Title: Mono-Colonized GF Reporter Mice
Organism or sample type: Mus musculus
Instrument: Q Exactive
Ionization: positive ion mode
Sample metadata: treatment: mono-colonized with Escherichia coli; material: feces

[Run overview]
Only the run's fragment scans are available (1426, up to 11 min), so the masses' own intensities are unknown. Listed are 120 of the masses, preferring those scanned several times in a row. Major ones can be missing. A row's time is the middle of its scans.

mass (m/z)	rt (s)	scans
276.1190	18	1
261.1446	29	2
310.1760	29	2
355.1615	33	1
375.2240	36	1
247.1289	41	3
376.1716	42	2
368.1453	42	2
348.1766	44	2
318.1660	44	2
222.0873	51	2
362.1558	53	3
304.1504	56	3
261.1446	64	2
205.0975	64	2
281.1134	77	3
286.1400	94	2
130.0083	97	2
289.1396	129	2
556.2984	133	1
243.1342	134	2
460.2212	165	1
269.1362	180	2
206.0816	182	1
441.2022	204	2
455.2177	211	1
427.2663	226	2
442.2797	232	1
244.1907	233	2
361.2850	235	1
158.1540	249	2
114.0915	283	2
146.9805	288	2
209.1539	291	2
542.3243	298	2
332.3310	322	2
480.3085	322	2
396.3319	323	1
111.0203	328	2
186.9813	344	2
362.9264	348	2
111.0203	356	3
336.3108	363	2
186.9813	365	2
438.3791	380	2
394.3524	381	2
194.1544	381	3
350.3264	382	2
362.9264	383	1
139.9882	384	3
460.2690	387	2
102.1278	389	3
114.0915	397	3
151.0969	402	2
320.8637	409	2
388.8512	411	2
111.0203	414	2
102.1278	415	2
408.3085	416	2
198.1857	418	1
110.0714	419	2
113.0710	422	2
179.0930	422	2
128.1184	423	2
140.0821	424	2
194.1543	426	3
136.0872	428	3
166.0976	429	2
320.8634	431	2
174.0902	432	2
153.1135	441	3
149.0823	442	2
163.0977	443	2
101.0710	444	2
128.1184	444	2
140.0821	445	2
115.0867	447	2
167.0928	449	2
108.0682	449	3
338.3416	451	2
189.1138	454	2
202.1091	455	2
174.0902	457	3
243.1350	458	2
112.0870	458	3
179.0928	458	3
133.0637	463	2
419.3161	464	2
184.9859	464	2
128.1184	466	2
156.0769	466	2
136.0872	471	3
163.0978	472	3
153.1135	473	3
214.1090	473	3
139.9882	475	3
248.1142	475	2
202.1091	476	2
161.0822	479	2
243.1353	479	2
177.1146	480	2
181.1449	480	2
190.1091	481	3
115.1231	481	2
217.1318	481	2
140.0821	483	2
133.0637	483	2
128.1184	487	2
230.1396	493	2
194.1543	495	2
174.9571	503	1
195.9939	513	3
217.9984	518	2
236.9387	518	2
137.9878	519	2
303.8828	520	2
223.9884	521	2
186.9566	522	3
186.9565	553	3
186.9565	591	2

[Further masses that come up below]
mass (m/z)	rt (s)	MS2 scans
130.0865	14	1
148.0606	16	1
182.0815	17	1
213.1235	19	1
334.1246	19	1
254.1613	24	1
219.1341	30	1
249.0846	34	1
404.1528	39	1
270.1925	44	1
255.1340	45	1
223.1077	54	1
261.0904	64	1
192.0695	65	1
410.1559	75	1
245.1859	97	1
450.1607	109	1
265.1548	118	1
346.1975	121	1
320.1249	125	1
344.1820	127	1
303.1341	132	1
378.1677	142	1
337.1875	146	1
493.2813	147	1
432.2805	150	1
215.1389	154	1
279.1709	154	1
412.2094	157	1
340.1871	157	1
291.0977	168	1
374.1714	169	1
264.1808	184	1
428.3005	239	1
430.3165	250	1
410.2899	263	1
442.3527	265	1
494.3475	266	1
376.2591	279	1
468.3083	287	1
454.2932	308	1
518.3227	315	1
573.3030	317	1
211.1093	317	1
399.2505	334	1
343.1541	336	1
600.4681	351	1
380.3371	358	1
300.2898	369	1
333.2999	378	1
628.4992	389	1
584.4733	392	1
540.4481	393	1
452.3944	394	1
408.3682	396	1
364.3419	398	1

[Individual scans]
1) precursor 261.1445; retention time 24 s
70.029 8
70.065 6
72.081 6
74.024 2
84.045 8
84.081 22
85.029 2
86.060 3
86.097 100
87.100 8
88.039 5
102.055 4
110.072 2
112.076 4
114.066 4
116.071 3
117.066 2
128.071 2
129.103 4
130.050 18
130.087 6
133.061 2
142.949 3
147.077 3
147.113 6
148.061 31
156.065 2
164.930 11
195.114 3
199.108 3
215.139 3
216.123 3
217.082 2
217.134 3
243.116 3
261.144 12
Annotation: Formula C11H20N2O5, ion [M+H]+. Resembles Leu-Glu (CC(C)CC(N)C(=O)NC(CCC(=O)O)C(=O)O) but not peak for peak; possibly an isomer.
Assigned peaks:
- 261.144 = C11H21N2O5+ precursor
- 215.139 = C10H19N2O3+
- 148.061 = C5H10NO4+
- 147.113 = C6H15N2O2+
- 147.077 = C5H11N2O3+
- 130.087 = C6H12NO2+
- 130.050 = C5H8NO3+
- 129.103 = C6H13N2O+
- 116.071 = C5H10NO2+
- 102.055 = C4H8NO2+
- 86.097 = C5H12N+
- 85.029 = C4H5O2+
- 84.081 = C5H10N+
- 84.045 = C4H6NO+
- 72.081 = C4H10N+
- 70.065 = C4H8N+

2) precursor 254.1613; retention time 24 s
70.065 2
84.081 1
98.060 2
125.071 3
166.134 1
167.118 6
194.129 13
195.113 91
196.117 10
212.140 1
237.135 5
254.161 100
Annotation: [M+H]+ of C11H19N5O2; a weak lead is Verpacamide A, NC(N)=NCCCC1NC(=O)C2CCCN2C1=O or something close to it. Likely class: Carboxylic acids and derivatives.
Assigned peaks:
- 254.161 = C11H20N5O2+ precursor
- 237.135 = C11H17N4O2+
- 195.113 = C10H15N2O2+
- 194.129 = C10H16N3O+
- 167.118 = C9H15N2O+

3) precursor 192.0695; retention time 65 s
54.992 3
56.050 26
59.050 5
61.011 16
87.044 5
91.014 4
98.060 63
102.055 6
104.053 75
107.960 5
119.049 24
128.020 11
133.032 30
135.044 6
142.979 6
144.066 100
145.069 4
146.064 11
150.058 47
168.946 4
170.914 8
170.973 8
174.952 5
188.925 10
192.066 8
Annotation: Neutral formula C7H13NO3S ([M+H]+); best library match N-acetyl-dl-methionine, SMILES OC(C)=NC(CCSC)C(=O)O. Could also be CCCC(=O)NC(CS)C(=O)O.
Assigned peaks:
- 150.058 = C5H12NO2S+
- 146.064 = C6H12NOS+
- 144.066 = C6H10NO3+
- 133.032 = C5H9O2S+
- 104.053 = C4H10NS+
- 102.055 = C4H8NO2+
- 98.060 = C5H8NO+
- 61.011 = C2H5S+
- 56.050 = C3H6N+

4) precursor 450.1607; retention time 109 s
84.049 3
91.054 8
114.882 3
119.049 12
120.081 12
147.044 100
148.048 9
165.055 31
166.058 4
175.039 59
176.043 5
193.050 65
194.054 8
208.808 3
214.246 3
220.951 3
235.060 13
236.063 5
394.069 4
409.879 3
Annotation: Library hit: Asperulosidic acid; C18H24O12; [M+NH4]+; CC(=O)OCC1=CC(O)C2C(C(=O)O)=COC(OC3OC(CO)C(O)C(O)C3O)C12. Isomers are not excluded. (Lipids and lipid-like molecules / Prenol lipids).
Assigned peaks:
- 235.060 = C12H11O5+
- 193.050 = C10H9O4+
- 175.039 = C10H7O3+
- 165.055 = C9H9O3+
- 147.044 = C9H7O2+
- 119.049 = C8H7O+
- 91.054 = C7H7+

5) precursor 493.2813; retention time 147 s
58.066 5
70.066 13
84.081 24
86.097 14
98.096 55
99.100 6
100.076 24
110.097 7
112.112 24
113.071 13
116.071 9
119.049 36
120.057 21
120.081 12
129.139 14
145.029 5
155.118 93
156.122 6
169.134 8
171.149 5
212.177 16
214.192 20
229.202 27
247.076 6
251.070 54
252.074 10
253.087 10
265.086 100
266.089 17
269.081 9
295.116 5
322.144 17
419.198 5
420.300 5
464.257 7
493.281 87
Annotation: [M+H]+ of C28H36N4O4; a weak lead is O=C1C2c3cc(ccc3OC2c2ccc(O)cc2)C2CC(O)=NCCCN1CCCCNCCCN2 or something close to it. Likely class: 2-arylbenzofuran flavonoids.
Assigned peaks:
- 493.281 = C28H37N4O4+ precursor
- 464.257 = C27H34N3O4+
- 419.198 = C25H27N2O4+
- 322.144 = C20H20NO3+
- 269.081 = C16H13O4+
- 265.086 = C17H13O3+
- 253.087 = C16H13O3+
- 251.070 = C16H11O3+
- 247.076 = C17H11O2+
- 229.202 = C11H25N4O+
- 214.192 = C11H24N3O+
- 212.177 = C11H22N3O+
- 171.149 = C9H19N2O+
- 169.134 = C9H17N2O+
- 155.118 = C8H15N2O+
- 145.029 = C9H5O2+
- 129.139 = C7H17N2+
- 120.081 = C8H10N+
- 120.057 = C8H8O+•
- 119.049 = C8H7O+
- 116.071 = C5H10NO2+
- 113.071 = C5H9N2O+
- 112.112 = C7H14N+
- 110.097 = C7H12N+
- 100.076 = C5H10NO+
- 98.096 = C6H12N+
- 86.097 = C5H12N+
- 84.081 = C5H10N+
- 70.066 = C4H8N+
- 58.066 = C3H8N+
Structure candidates for C28H36N4O4 [M+H]+, most likely first:
- 0.37 O=C1C2c3cc(ccc3OC2c2ccc(O)cc2)C2CC(O)=NCCCN1CCCCNCCCN2
- 0.08 O=C1CC2NCCCCNCCCN(CCCN1)C(=O)C1c3cc2ccc3OC1c1ccc(O)cc1
- 0.08 O=C1CC2NCCCNCCCCN(CCCN1)C(=O)C=Cc1ccc(O)c(c1)Oc1ccc2cc1
- 0.06 O=C1CC2NCCCNCCCCN(CCCN1)C(=O)C1c3c(cccc32)OC1c1ccc(O)cc1
- 0.41 not listed

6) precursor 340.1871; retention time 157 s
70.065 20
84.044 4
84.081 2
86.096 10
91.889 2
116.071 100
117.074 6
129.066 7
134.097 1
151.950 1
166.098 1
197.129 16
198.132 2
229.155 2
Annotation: [M+H]+ of C16H25N3O5; a weak lead is CCC(C)C(NC(=O)C1CCC(=O)N1)C(=O)N1CCCC1C(=O)O or something close to it.
Assigned peaks:
- 197.129 = C10H17N2O2+
- 129.066 = C5H9N2O2+
- 116.071 = C5H10NO2+
- 86.096 = C5H12N+
- 84.044 = C4H6NO+
- 70.065 = C4H8N+

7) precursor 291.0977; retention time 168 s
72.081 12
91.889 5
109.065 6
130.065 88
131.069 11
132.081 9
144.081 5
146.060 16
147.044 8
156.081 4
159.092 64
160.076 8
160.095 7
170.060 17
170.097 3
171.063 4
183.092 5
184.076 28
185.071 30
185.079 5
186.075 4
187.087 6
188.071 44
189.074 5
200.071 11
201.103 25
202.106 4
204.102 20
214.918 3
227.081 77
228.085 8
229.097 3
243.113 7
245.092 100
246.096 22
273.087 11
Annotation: [M+H]+ of C14H14N2O5; best candidate, uncertain: Malonyltryptophan, O=C(O)CC(=O)NC(Cc1c[nH]c2ccccc12)C(=O)O. Likely class: Carboxylic acids and derivatives.
Assigned peaks:
- 273.087 = C14H13N2O4+
- 245.092 = C13H13N2O3+
- 227.081 = C13H11N2O2+
- 204.102 = C12H14NO2+
- 201.103 = C12H13N2O+
- 200.071 = C12H10NO2+
- 188.071 = C11H10NO2+
- 187.087 = C11H11N2O+
- 185.071 = C11H9N2O+
- 184.076 = C12H10NO+
- 183.092 = C12H11N2+
- 170.060 = C11H8NO+
- 160.076 = C10H10NO+
- 159.092 = C10H11N2+
- 147.044 = C9H7O2+
- 146.060 = C9H8NO+
- 144.081 = C10H10N+
- 132.081 = C9H10N+
- 130.065 = C9H8N+
- 109.065 = C7H9O+
- 72.081 = C4H10N+
Structure candidates for C14H14N2O5 [M+H]+, most likely first:
- 0.66 Malonyltryptophan, O=C(O)CC(=O)NC(Cc1c[nH]c2ccccc12)C(=O)O
- 0.34 not listed

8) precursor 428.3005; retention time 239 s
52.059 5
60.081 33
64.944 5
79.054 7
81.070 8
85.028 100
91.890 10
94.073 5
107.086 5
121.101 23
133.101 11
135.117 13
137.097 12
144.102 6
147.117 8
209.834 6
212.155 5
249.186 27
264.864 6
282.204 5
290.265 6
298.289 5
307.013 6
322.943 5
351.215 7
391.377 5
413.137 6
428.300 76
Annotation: CAR 16:2;O2, C23H41NO6, [M+H]+; acylcarnitine by its class-specific fragments. Only the carbons, unsaturation and extra oxygens of the chain are known.
Assigned peaks:
- 428.300 = C23H42NO6+ precursor
- 249.186 = C16H25O2+
- 147.117 = C11H15+
- 144.102 = C7H14NO2+
- 137.097 = C9H13O+
- 135.117 = C10H15+
- 133.101 = C10H13+
- 121.101 = C9H13+
- 107.086 = C8H11+
- 85.028 = C4H5O2+
- 81.070 = C6H9+
- 79.054 = C6H7+
- 60.081 = C3H10N+

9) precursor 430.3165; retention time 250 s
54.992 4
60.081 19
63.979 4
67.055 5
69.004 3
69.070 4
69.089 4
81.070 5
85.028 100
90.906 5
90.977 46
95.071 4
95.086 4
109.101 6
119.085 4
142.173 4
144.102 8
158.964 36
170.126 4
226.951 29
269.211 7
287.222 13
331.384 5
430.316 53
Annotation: Fragments are those of a acylcarnitine. Mass fits CAR 16:1;O2, C23H43NO6, as [M+H]+. Only the carbons, unsaturation and extra oxygens of the chain are known.
Assigned peaks:
- 430.316 = C23H44NO6+ precursor
- 287.222 = C16H31O4+
- 269.211 = C16H29O3+
- 144.102 = C7H14NO2+
- 119.085 = C9H11+
- 109.101 = C8H13+
- 95.086 = C7H11+
- 85.028 = C4H5O2+
- 81.070 = C6H9+
- 69.070 = C5H9+
- 67.055 = C5H7+
- 60.081 = C3H10N+

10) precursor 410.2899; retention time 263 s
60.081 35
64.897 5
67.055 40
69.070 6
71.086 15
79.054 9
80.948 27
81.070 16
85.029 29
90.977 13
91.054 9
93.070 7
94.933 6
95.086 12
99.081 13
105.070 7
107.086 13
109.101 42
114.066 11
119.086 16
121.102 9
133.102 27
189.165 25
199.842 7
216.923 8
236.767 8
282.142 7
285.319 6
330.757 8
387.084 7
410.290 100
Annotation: CAR 16:3;O, C23H39NO5, [M+H]+; acylcarnitine by its class-specific fragments. The places of the oxygens and of any double bond are not determined.
Assigned peaks:
- 410.290 = C23H40NO5+ precursor
- 189.165 = C14H21+
- 133.102 = C10H13+
- 121.102 = C9H13+
- 119.086 = C9H11+
- 109.101 = C8H13+
- 107.086 = C8H11+
- 105.070 = C8H9+
- 99.081 = C6H11O+
- 95.086 = C7H11+
- 93.070 = C7H9+
- 91.054 = C7H7+
- 85.029 = C4H5O2+
- 81.070 = C6H9+
- 79.054 = C6H7+
- 71.086 = C5H11+
- 69.070 = C5H9+
- 67.055 = C5H7+
- 60.081 = C3H10N+

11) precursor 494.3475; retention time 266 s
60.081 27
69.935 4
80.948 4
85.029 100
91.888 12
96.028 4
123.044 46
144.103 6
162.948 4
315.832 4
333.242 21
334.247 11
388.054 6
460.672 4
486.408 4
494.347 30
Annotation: CAR 21:4;O2, C28H47NO6, [M+H]+; acylcarnitine by its class-specific fragments.
Assigned peaks:
- 494.347 = C28H48NO6+ precursor
- 333.242 = C21H33O3+
- 144.103 = C7H14NO2+
- 123.044 = C7H7O2+
- 85.029 = C4H5O2+
- 60.081 = C3H10N+

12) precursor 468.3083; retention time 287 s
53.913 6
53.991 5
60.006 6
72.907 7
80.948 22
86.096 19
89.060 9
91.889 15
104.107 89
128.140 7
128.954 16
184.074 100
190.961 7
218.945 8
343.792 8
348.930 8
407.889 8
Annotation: Level 3: LPC 14:0 | C22H46NO7P | [M+H]+.
Assigned peaks:
- 184.074 = C5H15NO4P+
- 104.107 = C5H14NO+
- 89.060 = C4H9O2+
- 86.096 = C5H12N+

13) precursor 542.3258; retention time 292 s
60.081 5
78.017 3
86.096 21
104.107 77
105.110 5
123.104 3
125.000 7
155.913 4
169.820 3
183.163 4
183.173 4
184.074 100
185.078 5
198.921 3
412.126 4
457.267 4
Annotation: Level 3: LPC 20:5 | C28H48NO7P | [M+H]+.
Assigned peaks:
- 184.074 = C5H15NO4P+
- 125.000 = C2H6O4P+
- 104.107 = C5H14NO+
- 86.096 = C5H12N+
- 60.081 = C3H10N+

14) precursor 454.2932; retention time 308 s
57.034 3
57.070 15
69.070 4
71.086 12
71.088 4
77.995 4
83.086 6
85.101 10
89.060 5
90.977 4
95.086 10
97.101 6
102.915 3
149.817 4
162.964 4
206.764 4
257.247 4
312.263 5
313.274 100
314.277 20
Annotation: lysophosphatidylethanolamine; LPE 16:0; C21H44NO7P; [M+H]+.
Assigned peaks:
- 313.274 = C19H37O3+
- 257.247 = C16H33O2+
- 97.101 = C7H13+
- 95.086 = C7H11+
- 89.060 = C4H9O2+
- 85.101 = C6H13+
- 83.086 = C6H11+
- 71.086 = C5H11+
- 69.070 = C5H9+
- 57.070 = C4H9+

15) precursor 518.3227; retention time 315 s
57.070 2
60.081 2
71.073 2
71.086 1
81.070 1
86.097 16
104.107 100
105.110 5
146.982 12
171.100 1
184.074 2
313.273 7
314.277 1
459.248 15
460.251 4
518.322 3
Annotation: C24H50NO7P, seen as [M+Na]+: LPC 16:0. (lysophosphatidylcholine).
Assigned peaks:
- 518.322 = C24H50NNaO7P+ precursor
- 459.248 = C21H41NaO7P+
- 313.273 = C19H37O3+
- 146.982 = C2H5NaO4P+
- 104.107 = C5H14NO+
- 86.097 = C5H12N+
- 71.086 = C5H11+
- 60.081 = C3H10N+
- 57.070 = C4H9+

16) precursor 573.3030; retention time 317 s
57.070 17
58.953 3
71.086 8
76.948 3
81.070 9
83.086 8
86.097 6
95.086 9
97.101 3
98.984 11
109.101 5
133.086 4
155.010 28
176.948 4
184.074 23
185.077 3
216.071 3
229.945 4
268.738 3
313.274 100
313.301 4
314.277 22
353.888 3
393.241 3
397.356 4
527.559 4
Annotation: Probably LPI 16:0, C25H49O12P, as [M+H]+.
Assigned peaks:
- 313.274 = C19H37O3+
- 155.010 = C3H8O5P+
- 109.101 = C8H13+
- 98.984 = H4O4P+
- 95.086 = C7H11+
- 83.086 = C6H11+
- 81.070 = C6H9+
- 71.086 = C5H11+
- 57.070 = C4H9+

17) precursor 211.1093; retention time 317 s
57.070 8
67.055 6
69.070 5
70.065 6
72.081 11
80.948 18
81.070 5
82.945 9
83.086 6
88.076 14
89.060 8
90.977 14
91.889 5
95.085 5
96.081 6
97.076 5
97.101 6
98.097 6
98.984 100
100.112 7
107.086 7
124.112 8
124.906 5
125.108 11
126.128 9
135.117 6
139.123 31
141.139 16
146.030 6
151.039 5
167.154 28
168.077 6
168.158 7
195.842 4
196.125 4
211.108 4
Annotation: [M+H]+ of C8H19O4P; a weak lead is Di-n-butyl phosphate, CCCCOP(=O)(O)OCCCC or something close to it.

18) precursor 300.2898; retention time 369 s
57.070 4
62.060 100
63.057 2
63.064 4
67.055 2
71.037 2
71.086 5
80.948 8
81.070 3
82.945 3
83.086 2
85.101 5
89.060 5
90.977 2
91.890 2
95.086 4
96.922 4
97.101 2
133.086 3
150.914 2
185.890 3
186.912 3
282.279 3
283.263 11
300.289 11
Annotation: Putatively Palmitoylethanolamide (C18H37NO2, [M+H]+): CCCCCCCCCCCCCCCC(=O)NCCO The spectrum does not place double bonds or branches.
Assigned peaks:
- 300.289 = C18H38NO2+ precursor
- 283.263 = C18H35O2+
- 282.279 = C18H36NO+
- 97.101 = C7H13+
- 95.086 = C7H11+
- 85.101 = C6H13+
- 83.086 = C6H11+
- 81.070 = C6H9+
- 71.086 = C5H11+
- 67.055 = C5H7+
- 62.060 = C2H8NO+
- 57.070 = C4H9+

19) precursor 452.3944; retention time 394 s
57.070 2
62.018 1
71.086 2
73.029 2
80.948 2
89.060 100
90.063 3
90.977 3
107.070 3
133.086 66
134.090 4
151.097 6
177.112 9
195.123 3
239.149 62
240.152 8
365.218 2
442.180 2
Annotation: [M+NH4]+ of C24H50O6; probably CCCCCCCCCCCCCCOCCOCCOCCOCCOCCO or a near isomer.
Assigned peaks:
- 239.149 = C10H23O6+
- 151.097 = C6H15O4+

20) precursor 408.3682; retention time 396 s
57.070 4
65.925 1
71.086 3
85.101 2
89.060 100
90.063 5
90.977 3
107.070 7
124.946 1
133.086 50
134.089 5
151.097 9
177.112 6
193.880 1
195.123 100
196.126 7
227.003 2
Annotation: [M+NH4]+ of C22H46O5; a weak lead is 2-[2-[2-(2-tetradecoxyethoxy)ethoxy]ethoxy]ethanol, CCCCCCCCCCCCCCOCCOCCOCCOCCO or something close to it. Likely class: Organooxygen compounds.
Assigned peaks:
- 195.123 = C8H19O5+
- 151.097 = C6H15O4+
- 107.070 = C4H11O3+

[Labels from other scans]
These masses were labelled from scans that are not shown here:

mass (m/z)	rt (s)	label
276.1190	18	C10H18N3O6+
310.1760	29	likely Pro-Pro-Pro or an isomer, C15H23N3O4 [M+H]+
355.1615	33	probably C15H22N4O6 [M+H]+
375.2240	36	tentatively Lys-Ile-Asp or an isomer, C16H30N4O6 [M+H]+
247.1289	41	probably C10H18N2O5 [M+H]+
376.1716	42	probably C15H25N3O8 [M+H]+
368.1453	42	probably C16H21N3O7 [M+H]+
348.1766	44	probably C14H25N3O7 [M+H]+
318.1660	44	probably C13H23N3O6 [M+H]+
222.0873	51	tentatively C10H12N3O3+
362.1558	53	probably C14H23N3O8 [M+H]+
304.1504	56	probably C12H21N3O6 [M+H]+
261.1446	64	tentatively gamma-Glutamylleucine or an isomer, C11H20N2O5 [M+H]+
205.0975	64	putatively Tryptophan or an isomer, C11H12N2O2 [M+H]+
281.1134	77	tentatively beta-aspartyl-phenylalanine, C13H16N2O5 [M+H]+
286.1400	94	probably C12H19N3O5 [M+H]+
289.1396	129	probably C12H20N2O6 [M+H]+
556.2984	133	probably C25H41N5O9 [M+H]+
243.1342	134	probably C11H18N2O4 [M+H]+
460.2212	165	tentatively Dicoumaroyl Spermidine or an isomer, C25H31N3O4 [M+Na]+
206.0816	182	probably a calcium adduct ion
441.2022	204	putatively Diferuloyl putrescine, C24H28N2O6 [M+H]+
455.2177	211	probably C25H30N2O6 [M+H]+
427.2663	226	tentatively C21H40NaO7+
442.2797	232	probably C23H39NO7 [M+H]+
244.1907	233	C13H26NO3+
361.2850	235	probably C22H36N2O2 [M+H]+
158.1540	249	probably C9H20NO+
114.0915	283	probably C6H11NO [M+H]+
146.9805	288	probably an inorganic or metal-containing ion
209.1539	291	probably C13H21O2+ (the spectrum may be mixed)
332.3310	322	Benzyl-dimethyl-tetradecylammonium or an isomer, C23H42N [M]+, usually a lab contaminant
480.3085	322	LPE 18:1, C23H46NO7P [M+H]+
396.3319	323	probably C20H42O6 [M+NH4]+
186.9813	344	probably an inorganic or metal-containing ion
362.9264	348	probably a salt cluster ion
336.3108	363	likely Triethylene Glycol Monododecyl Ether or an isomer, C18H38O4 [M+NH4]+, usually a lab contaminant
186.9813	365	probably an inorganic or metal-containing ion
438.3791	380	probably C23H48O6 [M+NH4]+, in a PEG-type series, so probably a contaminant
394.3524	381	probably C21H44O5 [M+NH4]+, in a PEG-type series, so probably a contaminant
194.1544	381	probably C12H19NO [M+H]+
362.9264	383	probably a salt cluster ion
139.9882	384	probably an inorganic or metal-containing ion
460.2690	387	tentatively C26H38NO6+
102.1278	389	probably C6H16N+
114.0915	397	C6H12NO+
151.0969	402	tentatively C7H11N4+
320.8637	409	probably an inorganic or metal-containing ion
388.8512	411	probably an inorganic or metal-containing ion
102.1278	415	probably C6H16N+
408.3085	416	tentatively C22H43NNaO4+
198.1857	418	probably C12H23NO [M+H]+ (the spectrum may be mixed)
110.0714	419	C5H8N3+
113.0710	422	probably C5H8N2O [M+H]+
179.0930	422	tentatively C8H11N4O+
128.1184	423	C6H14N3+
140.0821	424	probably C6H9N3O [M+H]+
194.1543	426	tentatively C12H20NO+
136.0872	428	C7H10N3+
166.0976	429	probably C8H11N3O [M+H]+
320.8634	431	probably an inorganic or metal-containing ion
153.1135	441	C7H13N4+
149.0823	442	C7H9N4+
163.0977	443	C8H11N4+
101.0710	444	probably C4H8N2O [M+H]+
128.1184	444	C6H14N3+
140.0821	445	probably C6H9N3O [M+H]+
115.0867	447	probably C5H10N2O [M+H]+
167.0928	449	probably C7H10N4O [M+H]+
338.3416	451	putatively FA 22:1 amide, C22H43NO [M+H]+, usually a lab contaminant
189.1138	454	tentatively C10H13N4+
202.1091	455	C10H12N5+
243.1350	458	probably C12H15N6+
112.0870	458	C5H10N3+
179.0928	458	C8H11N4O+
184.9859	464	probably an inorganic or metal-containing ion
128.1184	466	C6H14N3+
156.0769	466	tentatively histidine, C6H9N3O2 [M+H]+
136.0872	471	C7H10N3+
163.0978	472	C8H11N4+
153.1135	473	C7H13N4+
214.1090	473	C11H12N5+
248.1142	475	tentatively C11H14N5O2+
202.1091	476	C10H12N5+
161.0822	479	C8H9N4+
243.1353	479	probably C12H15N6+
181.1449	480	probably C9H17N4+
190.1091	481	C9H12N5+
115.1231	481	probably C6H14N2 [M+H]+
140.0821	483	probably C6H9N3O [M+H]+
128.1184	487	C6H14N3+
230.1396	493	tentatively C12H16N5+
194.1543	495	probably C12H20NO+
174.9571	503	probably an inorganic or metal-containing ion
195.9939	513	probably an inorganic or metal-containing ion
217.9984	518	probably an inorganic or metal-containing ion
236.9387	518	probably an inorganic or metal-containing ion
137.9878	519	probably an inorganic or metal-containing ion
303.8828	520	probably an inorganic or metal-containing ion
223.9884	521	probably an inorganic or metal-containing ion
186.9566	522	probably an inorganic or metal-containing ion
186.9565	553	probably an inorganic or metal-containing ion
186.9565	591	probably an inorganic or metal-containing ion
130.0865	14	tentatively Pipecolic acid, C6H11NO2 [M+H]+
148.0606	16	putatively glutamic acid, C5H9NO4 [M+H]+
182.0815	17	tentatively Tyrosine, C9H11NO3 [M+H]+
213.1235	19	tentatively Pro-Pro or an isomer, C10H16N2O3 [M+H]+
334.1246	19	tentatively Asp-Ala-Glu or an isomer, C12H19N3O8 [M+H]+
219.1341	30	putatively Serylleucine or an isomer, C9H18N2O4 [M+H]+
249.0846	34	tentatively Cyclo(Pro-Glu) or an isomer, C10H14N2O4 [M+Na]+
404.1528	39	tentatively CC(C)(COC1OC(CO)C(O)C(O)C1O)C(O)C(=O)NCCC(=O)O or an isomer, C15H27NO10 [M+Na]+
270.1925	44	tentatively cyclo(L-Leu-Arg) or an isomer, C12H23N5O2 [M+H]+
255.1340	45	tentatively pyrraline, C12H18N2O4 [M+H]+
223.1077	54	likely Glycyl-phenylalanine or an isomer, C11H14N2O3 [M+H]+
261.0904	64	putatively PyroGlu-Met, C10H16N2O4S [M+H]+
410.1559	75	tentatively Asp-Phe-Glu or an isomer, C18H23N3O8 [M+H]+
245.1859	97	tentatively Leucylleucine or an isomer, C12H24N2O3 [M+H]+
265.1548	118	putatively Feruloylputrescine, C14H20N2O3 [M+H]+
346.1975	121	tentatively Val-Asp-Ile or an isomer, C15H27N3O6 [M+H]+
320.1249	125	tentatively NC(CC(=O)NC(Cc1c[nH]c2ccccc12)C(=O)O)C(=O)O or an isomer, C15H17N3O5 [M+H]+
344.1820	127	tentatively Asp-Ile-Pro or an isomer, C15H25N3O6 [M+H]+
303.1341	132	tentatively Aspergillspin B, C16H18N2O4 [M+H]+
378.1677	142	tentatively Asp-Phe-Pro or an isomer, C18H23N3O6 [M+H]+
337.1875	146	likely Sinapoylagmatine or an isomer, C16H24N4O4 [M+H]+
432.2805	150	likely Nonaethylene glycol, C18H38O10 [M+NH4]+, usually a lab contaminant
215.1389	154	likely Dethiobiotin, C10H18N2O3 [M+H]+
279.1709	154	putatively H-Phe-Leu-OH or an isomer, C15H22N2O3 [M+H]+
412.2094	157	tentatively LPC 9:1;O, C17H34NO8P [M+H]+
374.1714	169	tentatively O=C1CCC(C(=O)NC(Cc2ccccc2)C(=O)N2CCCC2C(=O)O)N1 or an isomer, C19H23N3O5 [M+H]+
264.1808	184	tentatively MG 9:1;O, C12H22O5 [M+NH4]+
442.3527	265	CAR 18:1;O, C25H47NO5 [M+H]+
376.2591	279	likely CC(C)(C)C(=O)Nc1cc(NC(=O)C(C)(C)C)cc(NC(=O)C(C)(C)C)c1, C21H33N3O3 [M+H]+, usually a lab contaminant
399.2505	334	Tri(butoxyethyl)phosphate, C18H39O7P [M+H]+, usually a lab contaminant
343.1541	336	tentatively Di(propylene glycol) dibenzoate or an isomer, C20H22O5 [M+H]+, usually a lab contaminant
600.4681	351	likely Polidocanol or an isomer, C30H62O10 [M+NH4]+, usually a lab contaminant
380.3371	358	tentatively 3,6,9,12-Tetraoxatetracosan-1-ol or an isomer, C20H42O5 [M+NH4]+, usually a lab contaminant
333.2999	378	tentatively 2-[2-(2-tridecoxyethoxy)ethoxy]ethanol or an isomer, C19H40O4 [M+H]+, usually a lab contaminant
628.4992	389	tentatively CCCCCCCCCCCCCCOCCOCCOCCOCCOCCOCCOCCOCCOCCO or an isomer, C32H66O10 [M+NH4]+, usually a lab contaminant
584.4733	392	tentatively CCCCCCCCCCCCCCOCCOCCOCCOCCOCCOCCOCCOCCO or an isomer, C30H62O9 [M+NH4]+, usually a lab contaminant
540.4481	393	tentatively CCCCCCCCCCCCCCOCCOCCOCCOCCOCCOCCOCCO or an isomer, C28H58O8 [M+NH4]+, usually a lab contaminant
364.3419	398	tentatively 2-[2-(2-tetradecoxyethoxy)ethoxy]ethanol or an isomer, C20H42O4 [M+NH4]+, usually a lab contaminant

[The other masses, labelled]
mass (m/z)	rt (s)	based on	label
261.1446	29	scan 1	tentatively Leu-Glu or an isomer, C11H20N2O5 [M+H]+
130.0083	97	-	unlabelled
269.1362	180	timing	probably [M+Na]+ of the molecule that gives 264.1808 (tentatively MG 9:1;O)
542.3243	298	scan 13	LPC 20:5, C28H48NO7P [M+H]+
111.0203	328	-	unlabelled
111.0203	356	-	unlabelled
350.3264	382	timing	probably [M+NH4]+ of the molecule that gives 333.2999 (tentatively 2-[2-(2-tridecoxyethoxy)ethoxy]ethanol or an isomer), usually a lab contaminant
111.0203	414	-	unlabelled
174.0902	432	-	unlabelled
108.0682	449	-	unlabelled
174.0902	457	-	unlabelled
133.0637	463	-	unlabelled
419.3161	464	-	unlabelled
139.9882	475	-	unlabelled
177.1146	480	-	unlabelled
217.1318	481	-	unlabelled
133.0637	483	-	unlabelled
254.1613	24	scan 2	tentatively Verpacamide A or an isomer, C11H19N5O2 [M+H]+
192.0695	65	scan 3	putatively N-acetyl-dl-methionine or an isomer, C7H13NO3S [M+H]+
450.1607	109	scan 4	putatively Asperulosidic acid or an isomer, C18H24O12 [M+NH4]+
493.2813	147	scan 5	tentatively O=C1C2c3cc(ccc3OC2c2ccc(O)cc2)C2CC(O)=NCCCN1CCCCNCCCN2 or an isomer, C28H36N4O4 [M+H]+
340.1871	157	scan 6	tentatively CCC(C)C(NC(=O)C1CCC(=O)N1)C(=O)N1CCCC1C(=O)O or an isomer, C16H25N3O5 [M+H]+
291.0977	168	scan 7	tentatively Malonyltryptophan, C14H14N2O5 [M+H]+
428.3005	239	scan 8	CAR 16:2;O2, C23H41NO6 [M+H]+
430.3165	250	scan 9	CAR 16:1;O2, C23H43NO6 [M+H]+
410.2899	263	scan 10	CAR 16:3;O, C23H39NO5 [M+H]+
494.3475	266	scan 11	CAR 21:4;O2, C28H47NO6 [M+H]+
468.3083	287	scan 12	LPC 14:0, C22H46NO7P [M+H]+
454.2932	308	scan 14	LPE 16:0, C21H44NO7P [M+H]+
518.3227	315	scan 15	putatively LPC 16:0, C24H50NO7P [M+Na]+
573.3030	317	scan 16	likely LPI 16:0, C25H49O12P [M+H]+
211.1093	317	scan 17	tentatively Di-n-butyl phosphate or an isomer, C8H19O4P [M+H]+, usually a lab contaminant
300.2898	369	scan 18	putatively Palmitoylethanolamide or an isomer, C18H37NO2 [M+H]+
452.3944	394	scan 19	likely CCCCCCCCCCCCCCOCCOCCOCCOCCOCCO or an isomer, C24H50O6 [M+NH4]+, usually a lab contaminant
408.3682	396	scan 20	tentatively 2-[2-[2-(2-tetradecoxyethoxy)ethoxy]ethoxy]ethanol or an isomer, C22H46O5 [M+NH4]+, usually a lab contaminant

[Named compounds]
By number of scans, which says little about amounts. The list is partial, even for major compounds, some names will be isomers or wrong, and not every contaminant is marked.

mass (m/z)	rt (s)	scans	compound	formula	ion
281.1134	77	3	tentatively beta-aspartyl-phenylalanine	C13H16N2O5	[M+H]+
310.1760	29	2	likely Pro-Pro-Pro or an isomer	C15H23N3O4	[M+H]+
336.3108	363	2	likely Triethylene Glycol Monododecyl Ether or an isomer, usually a lab contaminant	C18H38O4	[M+NH4]+
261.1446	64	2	tentatively gamma-Glutamylleucine or an isomer	C11H20N2O5	[M+H]+
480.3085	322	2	LPE 18:1	C23H46NO7P	[M+H]+
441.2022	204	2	putatively Diferuloyl putrescine	C24H28N2O6	[M+H]+
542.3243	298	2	LPC 20:5	C28H48NO7P	[M+H]+
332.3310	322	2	Benzyl-dimethyl-tetradecylammonium or an isomer, usually a lab contaminant	C23H42N	[M]+
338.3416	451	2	putatively FA 22:1 amide, usually a lab contaminant	C22H43NO	[M+H]+
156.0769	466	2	tentatively histidine	C6H9N3O2	[M+H]+
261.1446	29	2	tentatively Leu-Glu or an isomer	C11H20N2O5	[M+H]+
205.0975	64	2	putatively Tryptophan or an isomer	C11H12N2O2	[M+H]+
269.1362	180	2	tentatively MG 9:1;O	C12H22O5	probably [M+Na]+
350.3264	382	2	tentatively 2-[2-(2-tridecoxyethoxy)ethoxy]ethanol or an isomer, usually a lab contaminant	C19H40O4	probably [M+NH4]+
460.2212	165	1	tentatively Dicoumaroyl Spermidine or an isomer	C25H31N3O4	[M+Na]+
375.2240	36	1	tentatively Lys-Ile-Asp or an isomer	C16H30N4O6	[M+H]+
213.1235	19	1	tentatively Pro-Pro or an isomer	C10H16N2O3	[M+H]+
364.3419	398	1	tentatively 2-[2-(2-tetradecoxyethoxy)ethoxy]ethanol or an isomer, usually a lab contaminant	C20H42O4	[M+NH4]+
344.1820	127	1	tentatively Asp-Ile-Pro or an isomer	C15H25N3O6	[M+H]+
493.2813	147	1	tentatively O=C1C2c3cc(ccc3OC2c2ccc(O)cc2)C2CC(O)=NCCCN1CCCCNCCCN2 or an isomer	C28H36N4O4	[M+H]+
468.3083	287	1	LPC 14:0	C22H46NO7P	[M+H]+
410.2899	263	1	CAR 16:3;O	C23H39NO5	[M+H]+
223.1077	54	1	likely Glycyl-phenylalanine or an isomer	C11H14N2O3	[M+H]+
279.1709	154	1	putatively H-Phe-Leu-OH or an isomer	C15H22N2O3	[M+H]+
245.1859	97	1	tentatively Leucylleucine or an isomer	C12H24N2O3	[M+H]+
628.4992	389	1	tentatively CCCCCCCCCCCCCCOCCOCCOCCOCCOCCOCCOCCOCCOCCO or an isomer, usually a lab contaminant	C32H66O10	[M+NH4]+
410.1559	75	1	tentatively Asp-Phe-Glu or an isomer	C18H23N3O8	[M+H]+
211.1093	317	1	tentatively Di-n-butyl phosphate or an isomer, usually a lab contaminant	C8H19O4P	[M+H]+
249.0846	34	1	tentatively Cyclo(Pro-Glu) or an isomer	C10H14N2O4	[M+Na]+
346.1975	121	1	tentatively Val-Asp-Ile or an isomer	C15H27N3O6	[M+H]+
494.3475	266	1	CAR 21:4;O2	C28H47NO6	[M+H]+
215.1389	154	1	likely Dethiobiotin	C10H18N2O3	[M+H]+
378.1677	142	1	tentatively Asp-Phe-Pro or an isomer	C18H23N3O6	[M+H]+
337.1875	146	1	likely Sinapoylagmatine or an isomer	C16H24N4O4	[M+H]+
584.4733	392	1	tentatively CCCCCCCCCCCCCCOCCOCCOCCOCCOCCOCCOCCOCCO or an isomer, usually a lab contaminant	C30H62O9	[M+NH4]+
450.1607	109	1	putatively Asperulosidic acid or an isomer	C18H24O12	[M+NH4]+
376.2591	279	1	likely CC(C)(C)C(=O)Nc1cc(NC(=O)C(C)(C)C)cc(NC(=O)C(C)(C)C)c1, usually a lab contaminant	C21H33N3O3	[M+H]+
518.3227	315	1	putatively LPC 16:0	C24H50NO7P	[M+Na]+
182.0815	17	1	tentatively Tyrosine	C9H11NO3	[M+H]+
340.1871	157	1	tentatively CCC(C)C(NC(=O)C1CCC(=O)N1)C(=O)N1CCCC1C(=O)O or an isomer	C16H25N3O5	[M+H]+
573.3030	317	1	likely LPI 16:0	C25H49O12P	[M+H]+
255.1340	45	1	tentatively pyrraline	C12H18N2O4	[M+H]+
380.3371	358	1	tentatively 3,6,9,12-Tetraoxatetracosan-1-ol or an isomer, usually a lab contaminant	C20H42O5	[M+NH4]+
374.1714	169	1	tentatively O=C1CCC(C(=O)NC(Cc2ccccc2)C(=O)N2CCCC2C(=O)O)N1 or an isomer	C19H23N3O5	[M+H]+
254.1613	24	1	tentatively Verpacamide A or an isomer	C11H19N5O2	[M+H]+
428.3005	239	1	CAR 16:2;O2	C23H41NO6	[M+H]+
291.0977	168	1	tentatively Malonyltryptophan	C14H14N2O5	[M+H]+
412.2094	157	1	tentatively LPC 9:1;O	C17H34NO8P	[M+H]+
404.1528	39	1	tentatively CC(C)(COC1OC(CO)C(O)C(O)C1O)C(O)C(=O)NCCC(=O)O or an isomer	C15H27NO10	[M+Na]+
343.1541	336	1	tentatively Di(propylene glycol) dibenzoate or an isomer, usually a lab contaminant	C20H22O5	[M+H]+
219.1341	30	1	putatively Serylleucine or an isomer	C9H18N2O4	[M+H]+
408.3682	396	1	tentatively 2-[2-[2-(2-tetradecoxyethoxy)ethoxy]ethoxy]ethanol or an isomer, usually a lab contaminant	C22H46O5	[M+NH4]+
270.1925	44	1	tentatively cyclo(L-Leu-Arg) or an isomer	C12H23N5O2	[M+H]+
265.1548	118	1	putatively Feruloylputrescine	C14H20N2O3	[M+H]+
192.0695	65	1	putatively N-acetyl-dl-methionine or an isomer	C7H13NO3S	[M+H]+
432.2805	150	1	likely Nonaethylene glycol, usually a lab contaminant	C18H38O10	[M+NH4]+
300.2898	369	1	putatively Palmitoylethanolamide or an isomer	C18H37NO2	[M+H]+
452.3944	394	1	likely CCCCCCCCCCCCCCOCCOCCOCCOCCOCCO or an isomer, usually a lab contaminant	C24H50O6	[M+NH4]+
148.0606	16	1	putatively glutamic acid	C5H9NO4	[M+H]+
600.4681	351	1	likely Polidocanol or an isomer, usually a lab contaminant	C30H62O10	[M+NH4]+
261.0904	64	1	putatively PyroGlu-Met	C10H16N2O4S	[M+H]+
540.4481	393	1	tentatively CCCCCCCCCCCCCCOCCOCCOCCOCCOCCOCCOCCO or an isomer, usually a lab contaminant	C28H58O8	[M+NH4]+
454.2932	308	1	LPE 16:0	C21H44NO7P	[M+H]+
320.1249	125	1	tentatively NC(CC(=O)NC(Cc1c[nH]c2ccccc12)C(=O)O)C(=O)O or an isomer	C15H17N3O5	[M+H]+
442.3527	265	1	CAR 18:1;O	C25H47NO5	[M+H]+
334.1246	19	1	tentatively Asp-Ala-Glu or an isomer	C12H19N3O8	[M+H]+
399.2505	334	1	Tri(butoxyethyl)phosphate, usually a lab contaminant	C18H39O7P	[M+H]+
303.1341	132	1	tentatively Aspergillspin B	C16H18N2O4	[M+H]+
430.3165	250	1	CAR 16:1;O2	C23H43NO6	[M+H]+
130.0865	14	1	tentatively Pipecolic acid	C6H11NO2	[M+H]+